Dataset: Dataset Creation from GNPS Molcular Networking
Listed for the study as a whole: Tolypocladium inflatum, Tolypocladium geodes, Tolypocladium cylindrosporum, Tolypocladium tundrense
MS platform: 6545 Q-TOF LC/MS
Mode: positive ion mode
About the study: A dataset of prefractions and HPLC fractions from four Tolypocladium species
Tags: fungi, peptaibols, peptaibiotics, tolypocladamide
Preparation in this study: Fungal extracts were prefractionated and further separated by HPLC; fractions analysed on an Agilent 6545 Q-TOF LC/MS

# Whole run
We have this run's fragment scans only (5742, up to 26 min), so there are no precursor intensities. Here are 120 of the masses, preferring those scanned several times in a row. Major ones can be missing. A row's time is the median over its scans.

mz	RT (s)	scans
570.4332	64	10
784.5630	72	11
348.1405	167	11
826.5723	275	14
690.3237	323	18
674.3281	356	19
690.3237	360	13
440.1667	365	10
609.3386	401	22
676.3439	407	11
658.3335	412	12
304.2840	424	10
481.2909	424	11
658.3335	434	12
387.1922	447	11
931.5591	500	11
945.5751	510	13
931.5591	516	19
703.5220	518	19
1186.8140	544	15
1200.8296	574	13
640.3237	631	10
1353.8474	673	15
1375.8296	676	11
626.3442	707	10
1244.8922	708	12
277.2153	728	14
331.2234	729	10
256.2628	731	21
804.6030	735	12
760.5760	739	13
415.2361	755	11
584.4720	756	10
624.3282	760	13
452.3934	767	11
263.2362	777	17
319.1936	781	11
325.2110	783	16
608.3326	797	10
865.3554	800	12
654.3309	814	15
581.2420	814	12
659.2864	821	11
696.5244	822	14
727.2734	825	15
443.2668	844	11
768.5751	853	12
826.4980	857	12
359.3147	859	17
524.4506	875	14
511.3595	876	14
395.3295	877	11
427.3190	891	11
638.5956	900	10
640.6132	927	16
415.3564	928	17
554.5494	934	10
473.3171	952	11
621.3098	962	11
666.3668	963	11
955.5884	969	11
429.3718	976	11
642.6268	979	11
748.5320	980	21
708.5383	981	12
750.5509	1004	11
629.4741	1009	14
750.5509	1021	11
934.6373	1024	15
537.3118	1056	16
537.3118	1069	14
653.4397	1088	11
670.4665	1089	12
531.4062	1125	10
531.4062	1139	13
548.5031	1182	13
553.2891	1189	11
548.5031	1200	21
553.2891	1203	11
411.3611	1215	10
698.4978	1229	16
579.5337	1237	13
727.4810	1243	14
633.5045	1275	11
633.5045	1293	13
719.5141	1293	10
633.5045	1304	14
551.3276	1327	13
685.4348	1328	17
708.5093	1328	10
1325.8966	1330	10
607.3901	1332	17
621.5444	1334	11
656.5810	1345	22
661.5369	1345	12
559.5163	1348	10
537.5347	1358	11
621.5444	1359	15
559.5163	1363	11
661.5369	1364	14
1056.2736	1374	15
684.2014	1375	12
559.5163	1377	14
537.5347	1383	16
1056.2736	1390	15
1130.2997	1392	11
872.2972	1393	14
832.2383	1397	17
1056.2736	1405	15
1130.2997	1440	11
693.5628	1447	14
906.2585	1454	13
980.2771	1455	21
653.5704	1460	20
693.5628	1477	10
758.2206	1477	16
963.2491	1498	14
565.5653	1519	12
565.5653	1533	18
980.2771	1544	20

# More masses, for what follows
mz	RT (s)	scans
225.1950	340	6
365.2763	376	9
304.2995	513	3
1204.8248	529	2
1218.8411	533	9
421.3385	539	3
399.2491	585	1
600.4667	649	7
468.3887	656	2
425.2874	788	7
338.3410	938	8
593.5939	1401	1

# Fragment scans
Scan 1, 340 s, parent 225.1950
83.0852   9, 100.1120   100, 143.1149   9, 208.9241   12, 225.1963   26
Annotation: C13H24N2O, seen as [M+H]+; assigned to Dicyclohexylurea, O=C(NC1CCCCC1)NC1CCCCC1. Estimated probability 0.97.
Chance of each structure for C13H24N2O [M+H]+:
- Dicyclohexylurea, O=C(NC1CCCCC1)NC1CCCCC1: 0.97
- not listed: 0.03
Peak formulas, by exact mass:
- 225.1963 precursor
- 100.1120 C6H14N+
- 83.0852 C6H11+

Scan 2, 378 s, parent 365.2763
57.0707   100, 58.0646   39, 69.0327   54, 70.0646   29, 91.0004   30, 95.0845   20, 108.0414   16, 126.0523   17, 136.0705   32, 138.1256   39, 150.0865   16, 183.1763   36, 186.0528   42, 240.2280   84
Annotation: [M+Na]+ of C19H38N2O3: Lauramidopropyl betaine, CCCCCCCCCCCC(=O)NCCC[N+](C)(C)CC(=O)[O-], or an isomer much like it. Estimated probability 1.00.
Peak formulas, by exact mass:
- 138.1256 C7H17NNa+
- 126.0523 C4H9NNaO2+
- 108.0414 C4H7NNaO+
- 95.0845 C7H11+
- 70.0646 C4H8N+
- 69.0327 C4H5O+
- 58.0646 C3H8N+
- 57.0707 C4H9+

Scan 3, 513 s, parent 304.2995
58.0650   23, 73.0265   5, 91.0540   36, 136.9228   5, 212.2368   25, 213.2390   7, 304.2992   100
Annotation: [M]+ of C21H38N: Benzododecinium, CCCCCCCCCCCC[N+](C)(C)Cc1ccccc1, or an isomer much like it. Estimated probability 0.95.
Peak formulas, by exact mass:
- 304.2992 precursor
- 212.2368 C14H30N+ (loss of C7H8)
- 91.0540 C7H7+
- 58.0650 C3H8N+

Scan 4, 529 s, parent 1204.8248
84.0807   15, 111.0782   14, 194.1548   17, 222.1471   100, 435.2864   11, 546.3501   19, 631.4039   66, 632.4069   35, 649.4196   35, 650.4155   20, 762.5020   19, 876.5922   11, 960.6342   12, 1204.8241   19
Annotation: [M+H]+ of C61H109N11O13; probably Leucinostatin B, CCC(=O)CC(O)CC(C)CC(NC(=O)C1CC(C)CN1C(=O)C=CC(C)CC)C(=O)NC(C(=O)NC(C)(C)C(=O)NC(CC(C)C)C(=O)NC(CC(C)C)C(=O)NC(C)(C)C(=O)NC(C)(C)C(=O)NCCC(=O)NC(C)CNC)C(O)C(C)C or a near isomer. Estimated probability 0.70.
Peak formulas, by exact mass:
- 1204.8241 precursor
- 194.1548 C12H20NO+
- 84.0807 C5H10N+

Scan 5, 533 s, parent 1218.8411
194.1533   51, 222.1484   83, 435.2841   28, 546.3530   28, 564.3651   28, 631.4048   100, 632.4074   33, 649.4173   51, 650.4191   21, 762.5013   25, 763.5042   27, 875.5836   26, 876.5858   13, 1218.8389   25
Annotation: Putatively Leucinostatin A (C62H111N11O13, [M+H]+): CCC(=O)CC(O)CC(C)CC(NC(=O)C1CC(C)CN1C(=O)C=CC(C)CC)C(=O)NC(C(=O)NC(C)(C)C(=O)NC(CC(C)C)C(=O)NC(CC(C)C)C(=O)NC(C)(C)C(=O)NC(C)(C)C(=O)NCCC(=O)NC(C)CN(C)C)C(O)C(C)C Regioisomers cannot be ruled out by MS2.
Peak formulas, by exact mass:
- 1218.8389 precursor
- 222.1484 C13H20NO2+
- 194.1533 C12H20NO+

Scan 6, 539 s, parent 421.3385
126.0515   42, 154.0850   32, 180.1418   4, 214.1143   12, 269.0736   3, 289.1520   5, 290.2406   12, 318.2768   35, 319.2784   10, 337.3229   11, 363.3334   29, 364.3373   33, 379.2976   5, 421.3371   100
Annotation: [M+Na]+ of C23H46N2O3; probably pendecamaine, CCCCCCCCCCCCCCCC(=O)NCCC[N+](C)(C)CC(=O)[O-] or a near isomer. A better scan would help confirm this. Estimated probability 0.73.
Peak formulas, by exact mass:
- 421.3371 precursor
- 363.3334 C21H44N2NaO+ (loss of C2H2O2)
- 337.3229 C21H41N2O+ (loss of C2H5NaO2)
- 126.0515 C4H9NNaO2+

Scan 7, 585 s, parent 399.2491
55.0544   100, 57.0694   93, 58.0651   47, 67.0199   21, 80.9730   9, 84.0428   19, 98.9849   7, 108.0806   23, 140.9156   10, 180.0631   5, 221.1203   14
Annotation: [M+H]+ of C18H39O7P; best candidate, uncertain: Tri(butoxyethyl)phosphate, CCCCOCCOP(=O)(OCCOCCCC)OCCOCCCC. Estimated probability 0.54.
Chance of each structure for C18H39O7P [M+H]+:
- Tri(butoxyethyl)phosphate, CCCCOCCOP(=O)(OCCOCCCC)OCCOCCCC: 0.54
- tris[2-(2-methylpropoxy)ethyl] phosphate, CC(C)COCCOP(=O)(OCCOCC(C)C)OCCOCC(C)C: 0.10
- not listed: 0.36
Peak formulas, by exact mass:
- 98.9849 H4O4P+
- 80.9730 H2O3P+
- 57.0694 C4H9+
- 55.0544 C4H7+

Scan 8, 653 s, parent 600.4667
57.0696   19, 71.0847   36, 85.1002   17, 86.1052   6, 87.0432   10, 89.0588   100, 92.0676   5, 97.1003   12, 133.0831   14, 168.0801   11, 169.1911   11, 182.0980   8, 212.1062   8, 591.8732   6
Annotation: Formula C30H62O10, ion [M+NH4]+. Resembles Polidocanol (CCCCCCCCCCCCOCCOCCOCCOCCOCCOCCOCCOCCOCCO) but not peak for peak; possibly an isomer. Chain, branch and double-bond positions are not determined.
Peak formulas, by exact mass:
- 97.1003 C7H13+
- 89.0588 C4H9O2+
- 87.0432 C4H7O2+
- 85.1002 C6H13+
- 71.0847 C5H11+
- 57.0696 C4H9+

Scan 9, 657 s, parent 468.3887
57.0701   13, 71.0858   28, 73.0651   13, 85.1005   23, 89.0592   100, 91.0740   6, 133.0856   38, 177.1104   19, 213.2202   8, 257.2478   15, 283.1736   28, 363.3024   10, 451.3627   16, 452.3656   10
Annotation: Tentatively Hexaethylene glycol monododecyl ether, CCCCCCCCCCCCOCCOCCOCCOCCOCCOCCO or a related isomer (C24H50O7, [M+NH4]+). Estimated probability 0.55. Likely class: Organooxygen compounds.
Peak formulas, by exact mass:
- 451.3627 C24H51O7+ (loss of NH3)
- 283.1736 C12H27O7+
- 257.2478 C16H33O2+
- 213.2202 C14H29O+
- 85.1005 C6H13+
- 73.0651 C4H9O+
- 71.0858 C5H11+
- 57.0701 C4H9+

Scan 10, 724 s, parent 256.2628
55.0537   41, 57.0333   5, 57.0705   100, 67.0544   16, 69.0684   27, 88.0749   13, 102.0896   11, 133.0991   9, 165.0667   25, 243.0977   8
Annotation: C16H34NO+; most likely C16H33NO as [M+H]+. No structure assigned. Estimated probability 0.96.
Chance of each structure for C16H33NO [M+H]+:
- Palmitamide, CCCCCCCCCCCCCCCC(N)=O: 0.45
- not listed: 0.55
Peak formulas, by exact mass:
- 88.0749 C4H10NO+
- 67.0544 C5H7+
- 57.0705 C4H9+
- 57.0333 C3H5O+
- 55.0537 C4H7+

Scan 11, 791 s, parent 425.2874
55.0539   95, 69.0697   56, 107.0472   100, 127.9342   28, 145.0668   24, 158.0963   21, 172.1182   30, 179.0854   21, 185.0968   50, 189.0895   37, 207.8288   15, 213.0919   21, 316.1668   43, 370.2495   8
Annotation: [M+Na]+ of C22H42O6; probably Span 40, CCCCCCCCCCCCCCCC(=O)OCC(O)C1OCC(O)C1O or a near isomer. A better scan would help confirm this. Estimated probability 0.81.
Peak formulas, by exact mass:
- 185.0968 C13H13O+
- 107.0472 C5H8NaO+
- 69.0697 C5H9+
- 55.0539 C4H7+

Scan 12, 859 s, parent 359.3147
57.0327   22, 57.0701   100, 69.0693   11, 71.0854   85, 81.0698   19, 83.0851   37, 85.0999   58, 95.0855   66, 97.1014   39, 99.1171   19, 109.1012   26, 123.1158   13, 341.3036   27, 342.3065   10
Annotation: C21H42O4, seen as [M+H]+: MG 18:0.
Peak formulas, by exact mass:
- 341.3036 C21H41O3+ (loss of H2O)
- 123.1158 C9H15+
- 109.1012 C8H13+
- 99.1171 C7H15+
- 97.1014 C7H13+
- 95.0855 C7H11+
- 83.0851 C6H11+
- 81.0698 C6H9+
- 71.0854 C5H11+
- 69.0693 C5H9+
- 57.0701 C4H9+
- 57.0327 C3H5O+

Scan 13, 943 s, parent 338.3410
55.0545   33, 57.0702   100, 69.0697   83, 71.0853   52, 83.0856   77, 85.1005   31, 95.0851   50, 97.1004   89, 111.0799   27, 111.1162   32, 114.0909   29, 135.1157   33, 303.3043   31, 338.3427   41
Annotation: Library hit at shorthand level: FA 22:1 amide | C22H43NO | [M+H]+.
Peak formulas, by exact mass:
- 338.3427 precursor
- 303.3043 C22H39+ (loss of H2O + NH3)
- 135.1157 C10H15+
- 114.0909 C6H12NO+
- 111.1162 C8H15+
- 111.0799 C7H11O+
- 97.1004 C7H13+
- 95.0851 C7H11+
- 85.1005 C6H13+
- 83.0856 C6H11+
- 71.0853 C5H11+
- 69.0697 C5H9+
- 57.0702 C4H9+
- 55.0545 C4H7+

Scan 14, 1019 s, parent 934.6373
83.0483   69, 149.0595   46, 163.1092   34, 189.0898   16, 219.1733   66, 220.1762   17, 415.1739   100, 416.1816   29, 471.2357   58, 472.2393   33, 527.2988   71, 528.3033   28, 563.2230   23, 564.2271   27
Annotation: [M+NH4]+ of C56H84O10, probably CC(C)(C)c1cc(CCC(=O)OCC(CO)(COC(=O)CCc2cc(C(C)(C)C)c(O)c(C(C)(C)C)c2)COC(=O)CCc2cc(C(C)(C)C)c(O)c(C(C)(C)C)c2)cc(C(C)(C)C)c1O. Estimated probability 0.72.
Chance of each structure for C56H84O10 [M+NH4]+:
- CC(C)(C)c1cc(CCC(=O)OCC(CO)(COC(=O)CCc2cc(C(C)(C)C)c(O)c(C(C)(C)C)c2)COC(=O)CCc2cc(C(C)(C)C)c(O)c(C(C)(C)C)c2)cc(C(C)(C)C)c1O: 0.72
- not listed: 0.28
Peak formulas, by exact mass:
- 527.2988 C31H43O7+
- 472.2393 C34H32O2+•
- 471.2357 C27H35O7+
- 416.1816 C23H28O7+•
- 415.1739 C23H27O7+
- 219.1733 C15H23O+
- 189.0898 C12H13O2+
- 149.0595 C9H9O2+
- 83.0483 C5H7O+

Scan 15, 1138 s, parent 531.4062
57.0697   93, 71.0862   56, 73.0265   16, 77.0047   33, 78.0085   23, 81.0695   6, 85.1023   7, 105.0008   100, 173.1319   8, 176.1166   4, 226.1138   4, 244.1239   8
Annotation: [M+H]+ of C30H58O5S; probably CCCCCCCCCCCCOC(=O)CCSCCC(=O)OCCCCCCC(O)CCCCC or a near isomer. Estimated probability 0.83.
Peak formulas, by exact mass:
- 173.1319 C13H17+
- 105.0008 C3H5O2S+
- 81.0695 C6H9+
- 77.0047 C2H5OS+
- 71.0862 C5H11+
- 57.0697 C4H9+

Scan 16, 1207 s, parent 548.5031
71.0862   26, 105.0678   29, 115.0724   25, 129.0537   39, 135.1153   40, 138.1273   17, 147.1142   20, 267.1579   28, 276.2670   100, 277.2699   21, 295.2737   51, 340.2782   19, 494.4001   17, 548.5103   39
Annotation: C35H66NO3+; most likely C35H65NO3 as [M+H]+. No structure assigned.

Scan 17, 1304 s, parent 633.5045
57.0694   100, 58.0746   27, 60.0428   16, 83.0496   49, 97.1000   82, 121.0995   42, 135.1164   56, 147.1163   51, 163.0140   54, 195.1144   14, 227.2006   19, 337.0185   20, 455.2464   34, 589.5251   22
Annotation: [M+H]+ of C34H68N2O8; probably rhizochalin, CC(N)C(O)CCCCCCCC(=O)CCCCCCCCCCCCCCC(OC1OC(CO)C(O)C(O)C1O)C(C)N or a near isomer. Estimated probability 0.75.
Peak formulas, by exact mass:
- 227.2006 C14H27O2+
- 147.1163 C11H15+
- 135.1164 C10H15+
- 83.0496 C5H7O+
- 57.0694 C4H9+

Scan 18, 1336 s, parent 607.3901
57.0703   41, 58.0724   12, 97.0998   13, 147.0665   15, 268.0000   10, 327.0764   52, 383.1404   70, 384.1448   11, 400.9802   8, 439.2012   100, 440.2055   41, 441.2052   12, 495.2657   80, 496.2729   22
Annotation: C38H56O4P+; most likely C38H55O4P as [M+H]+. No structure assigned. Estimated probability 0.88.
Chance of each structure for C38H55O4P [M+H]+:
- CC(C)(C)c1ccc(OP(=O)(Oc2ccc(C(C)(C)C)cc2C(C)(C)C)Oc2ccc(C(C)(C)C)cc2C(C)(C)C)cc1 (in silico): 0.16
- (2-tert-butylphenyl) bis(2,4-ditert-butylphenyl) phosphate, CC(C)(C)c1ccc(OP(=O)(Oc2ccccc2C(C)(C)C)Oc2ccc(C(C)(C)C)cc2C(C)(C)C)c(C(C)(C)C)c1: 0.05
- not listed: 0.79
Peak formulas, by exact mass:
- 496.2729 C30H41O4P+•
- 495.2657 C30H40O4P+
- 439.2012 C26H32O4P+
- 383.1404 C22H24O4P+
- 327.0764 C18H16O4P+
- 57.0703 C4H9+

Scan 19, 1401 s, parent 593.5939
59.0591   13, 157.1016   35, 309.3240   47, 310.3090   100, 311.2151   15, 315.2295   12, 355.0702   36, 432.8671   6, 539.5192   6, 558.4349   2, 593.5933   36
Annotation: Tentatively CCCCCCCCCCCCCCCCCC(=O)NCCNC(=O)CCCCCCCCCCCCCCCCC or a related isomer (C38H76N2O2, [M+H]+). A better scan would help confirm this. Estimated probability 0.52.
Peak formulas, by exact mass:
- 593.5933 precursor
- 310.3090 C20H40NO+
- 157.1016 C12H13+

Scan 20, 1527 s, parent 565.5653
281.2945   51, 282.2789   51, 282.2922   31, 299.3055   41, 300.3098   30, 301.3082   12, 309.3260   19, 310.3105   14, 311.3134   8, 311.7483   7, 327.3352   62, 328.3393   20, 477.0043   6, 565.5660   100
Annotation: C36H73N2O2+; most likely C36H72N2O2 as [M+H]+. No structure assigned. Estimated probability 0.95.
Chance of each structure for C36H72N2O2 [M+H]+:
- N-[2-(hexadecanoylamino)ethyl]octadecanamide, CCCCCCCCCCCCCCCCCC(=O)NCCNC(=O)CCCCCCCCCCCCCCC: 0.50
- not listed: 0.50
Peak formulas, by exact mass:
- 565.5660 precursor
- 327.3352 C20H43N2O+
- 310.3105 C20H40NO+
- 309.3260 C20H41N2+
- 299.3055 C18H39N2O+
- 282.2789 C18H36NO+
- 281.2945 C18H37N2+

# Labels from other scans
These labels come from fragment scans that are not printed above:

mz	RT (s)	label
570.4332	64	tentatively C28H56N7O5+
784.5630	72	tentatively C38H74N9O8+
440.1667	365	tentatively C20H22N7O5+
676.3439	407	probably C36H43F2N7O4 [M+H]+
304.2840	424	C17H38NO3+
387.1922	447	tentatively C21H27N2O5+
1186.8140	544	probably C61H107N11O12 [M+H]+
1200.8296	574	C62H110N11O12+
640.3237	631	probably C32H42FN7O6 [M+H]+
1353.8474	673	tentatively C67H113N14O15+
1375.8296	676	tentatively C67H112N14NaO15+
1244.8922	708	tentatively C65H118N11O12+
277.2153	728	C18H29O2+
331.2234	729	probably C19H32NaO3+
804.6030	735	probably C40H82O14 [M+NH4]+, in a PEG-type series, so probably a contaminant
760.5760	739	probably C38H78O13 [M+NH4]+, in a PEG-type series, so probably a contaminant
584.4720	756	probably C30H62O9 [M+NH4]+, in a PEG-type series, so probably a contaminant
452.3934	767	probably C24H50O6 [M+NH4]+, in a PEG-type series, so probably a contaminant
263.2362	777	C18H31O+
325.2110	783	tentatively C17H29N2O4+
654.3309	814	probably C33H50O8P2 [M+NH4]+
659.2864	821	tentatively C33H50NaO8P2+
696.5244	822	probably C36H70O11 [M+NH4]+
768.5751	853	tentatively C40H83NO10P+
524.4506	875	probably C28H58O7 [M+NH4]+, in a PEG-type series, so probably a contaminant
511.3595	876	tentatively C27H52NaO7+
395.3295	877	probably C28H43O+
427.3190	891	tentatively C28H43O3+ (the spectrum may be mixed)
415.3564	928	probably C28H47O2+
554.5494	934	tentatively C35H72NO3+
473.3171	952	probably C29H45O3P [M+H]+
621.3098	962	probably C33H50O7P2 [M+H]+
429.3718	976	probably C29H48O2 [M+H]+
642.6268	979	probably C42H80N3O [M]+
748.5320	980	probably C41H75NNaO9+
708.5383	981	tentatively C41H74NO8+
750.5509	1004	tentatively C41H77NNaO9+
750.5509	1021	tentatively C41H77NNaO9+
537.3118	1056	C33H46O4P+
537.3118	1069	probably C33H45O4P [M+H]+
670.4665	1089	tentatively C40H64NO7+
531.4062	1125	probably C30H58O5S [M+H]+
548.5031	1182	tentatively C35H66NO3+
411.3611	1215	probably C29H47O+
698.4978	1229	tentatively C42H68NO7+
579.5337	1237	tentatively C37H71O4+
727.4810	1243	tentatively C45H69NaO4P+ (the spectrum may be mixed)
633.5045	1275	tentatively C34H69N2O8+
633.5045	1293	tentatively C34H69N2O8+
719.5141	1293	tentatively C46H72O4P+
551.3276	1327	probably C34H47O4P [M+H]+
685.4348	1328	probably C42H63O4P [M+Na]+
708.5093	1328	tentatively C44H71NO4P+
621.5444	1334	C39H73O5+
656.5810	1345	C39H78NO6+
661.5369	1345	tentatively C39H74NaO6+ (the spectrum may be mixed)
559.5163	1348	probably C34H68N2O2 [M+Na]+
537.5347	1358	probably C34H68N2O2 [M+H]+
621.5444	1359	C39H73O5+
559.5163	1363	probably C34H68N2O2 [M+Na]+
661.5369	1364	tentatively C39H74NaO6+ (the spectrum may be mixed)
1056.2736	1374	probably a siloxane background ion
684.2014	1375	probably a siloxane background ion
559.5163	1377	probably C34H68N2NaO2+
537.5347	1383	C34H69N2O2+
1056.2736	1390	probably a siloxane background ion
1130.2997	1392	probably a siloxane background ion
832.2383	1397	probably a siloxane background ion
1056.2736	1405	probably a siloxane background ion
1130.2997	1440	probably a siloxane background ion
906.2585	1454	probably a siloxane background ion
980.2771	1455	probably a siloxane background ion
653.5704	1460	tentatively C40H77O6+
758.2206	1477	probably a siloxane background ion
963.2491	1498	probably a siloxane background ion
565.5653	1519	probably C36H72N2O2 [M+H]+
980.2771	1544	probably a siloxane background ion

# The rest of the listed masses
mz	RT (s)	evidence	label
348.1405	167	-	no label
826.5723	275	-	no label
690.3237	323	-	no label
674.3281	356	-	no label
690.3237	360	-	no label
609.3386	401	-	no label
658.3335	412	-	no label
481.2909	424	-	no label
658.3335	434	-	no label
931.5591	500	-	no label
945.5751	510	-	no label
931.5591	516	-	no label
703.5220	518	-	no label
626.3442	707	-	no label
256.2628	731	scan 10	probably C16H33NO [M+H]+
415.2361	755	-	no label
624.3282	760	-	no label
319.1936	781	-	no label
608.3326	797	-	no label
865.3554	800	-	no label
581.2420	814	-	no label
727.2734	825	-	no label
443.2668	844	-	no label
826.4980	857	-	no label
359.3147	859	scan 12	putatively MG 18:0, C21H42O4 [M+H]+
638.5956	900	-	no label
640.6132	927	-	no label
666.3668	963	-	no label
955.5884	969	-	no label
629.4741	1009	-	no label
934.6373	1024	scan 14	likely CC(C)(C)c1cc(CCC(=O)OCC(CO)(COC(=O)CCc2cc(C(C)(C)C)c(O)c(C(C)(C)C)c2)COC(=O)CCc2cc(C(C)(C)C)c(O)c(C(C)(C)C)c2)cc(C(C)(C)C)c1O, C56H84O10 [M+NH4]+, usually a lab contaminant
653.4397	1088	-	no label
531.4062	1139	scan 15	likely CCCCCCCCCCCCOC(=O)CCSCCC(=O)OCCCCCCC(O)CCCCC or an isomer, C30H58O5S [M+H]+, usually a lab contaminant
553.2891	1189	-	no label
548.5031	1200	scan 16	probably C35H65NO3 [M+H]+
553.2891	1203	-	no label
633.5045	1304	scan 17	likely rhizochalin or an isomer, C34H68N2O8 [M+H]+
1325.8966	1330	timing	probably [2M+H]+ of the molecule that gives 685.4348 (C42H63O4P)
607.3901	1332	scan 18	probably C38H55O4P [M+H]+
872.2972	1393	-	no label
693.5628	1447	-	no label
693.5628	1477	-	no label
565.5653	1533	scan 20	probably C36H72N2O2 [M+H]+
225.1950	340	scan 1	Dicyclohexylurea, C13H24N2O [M+H]+, usually a lab contaminant
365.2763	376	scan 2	Lauramidopropyl betaine or an isomer, C19H38N2O3 [M+Na]+, usually a lab contaminant
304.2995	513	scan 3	Benzododecinium or an isomer, C21H38N [M]+, usually a lab contaminant
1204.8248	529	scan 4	likely Leucinostatin B or an isomer, C61H109N11O13 [M+H]+
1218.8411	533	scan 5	putatively Leucinostatin A or an isomer, C62H111N11O13 [M+H]+
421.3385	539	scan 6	likely pendecamaine or an isomer, C23H46N2O3 [M+Na]+, usually a lab contaminant
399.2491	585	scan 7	tentatively Tri(butoxyethyl)phosphate, C18H39O7P [M+H]+, usually a lab contaminant
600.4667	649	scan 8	tentatively Polidocanol or an isomer, C30H62O10 [M+NH4]+, usually a lab contaminant
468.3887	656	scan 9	tentatively Hexaethylene glycol monododecyl ether or an isomer, C24H50O7 [M+NH4]+, usually a lab contaminant
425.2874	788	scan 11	likely Span 40 or an isomer, C22H42O6 [M+Na]+, usually a lab contaminant
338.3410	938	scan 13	putatively FA 22:1 amide, C22H43NO [M+H]+, usually a lab contaminant
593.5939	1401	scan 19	tentatively CCCCCCCCCCCCCCCCCC(=O)NCCNC(=O)CCCCCCCCCCCCCCCCC or an isomer, C38H76N2O2 [M+H]+, usually a lab contaminant

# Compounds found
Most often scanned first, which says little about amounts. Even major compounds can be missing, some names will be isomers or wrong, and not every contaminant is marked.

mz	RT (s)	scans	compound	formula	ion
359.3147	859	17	putatively MG 18:0	C21H42O4	[M+H]+
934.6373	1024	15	likely CC(C)(C)c1cc(CCC(=O)OCC(CO)(COC(=O)CCc2cc(C(C)(C)C)c(O)c(C(C)(C)C)c2)COC(=O)CCc2cc(C(C)(C)C)c(O)c(C(C)(C)C)c2)cc(C(C)(C)C)c1O, usually a lab contaminant	C56H84O10	[M+NH4]+
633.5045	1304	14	likely rhizochalin or an isomer	C34H68N2O8	[M+H]+
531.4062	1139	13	likely CCCCCCCCCCCCOC(=O)CCSCCC(=O)OCCCCCCC(O)CCCCC or an isomer, usually a lab contaminant	C30H58O5S	[M+H]+
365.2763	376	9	Lauramidopropyl betaine or an isomer, usually a lab contaminant	C19H38N2O3	[M+Na]+
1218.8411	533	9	putatively Leucinostatin A or an isomer	C62H111N11O13	[M+H]+
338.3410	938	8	putatively FA 22:1 amide, usually a lab contaminant	C22H43NO	[M+H]+
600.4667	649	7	tentatively Polidocanol or an isomer, usually a lab contaminant	C30H62O10	[M+NH4]+
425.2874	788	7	likely Span 40 or an isomer, usually a lab contaminant	C22H42O6	[M+Na]+
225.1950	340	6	Dicyclohexylurea, usually a lab contaminant	C13H24N2O	[M+H]+
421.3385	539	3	likely pendecamaine or an isomer, usually a lab contaminant	C23H46N2O3	[M+Na]+
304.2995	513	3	Benzododecinium or an isomer, usually a lab contaminant	C21H38N	[M]+
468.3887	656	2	tentatively Hexaethylene glycol monododecyl ether or an isomer, usually a lab contaminant	C24H50O7	[M+NH4]+
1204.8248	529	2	likely Leucinostatin B or an isomer	C61H109N11O13	[M+H]+
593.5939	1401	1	tentatively CCCCCCCCCCCCCCCCCC(=O)NCCNC(=O)CCCCCCCCCCCCCCCCC or an isomer, usually a lab contaminant	C38H76N2O2	[M+H]+
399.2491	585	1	tentatively Tri(butoxyethyl)phosphate, usually a lab contaminant	C18H39O7P	[M+H]+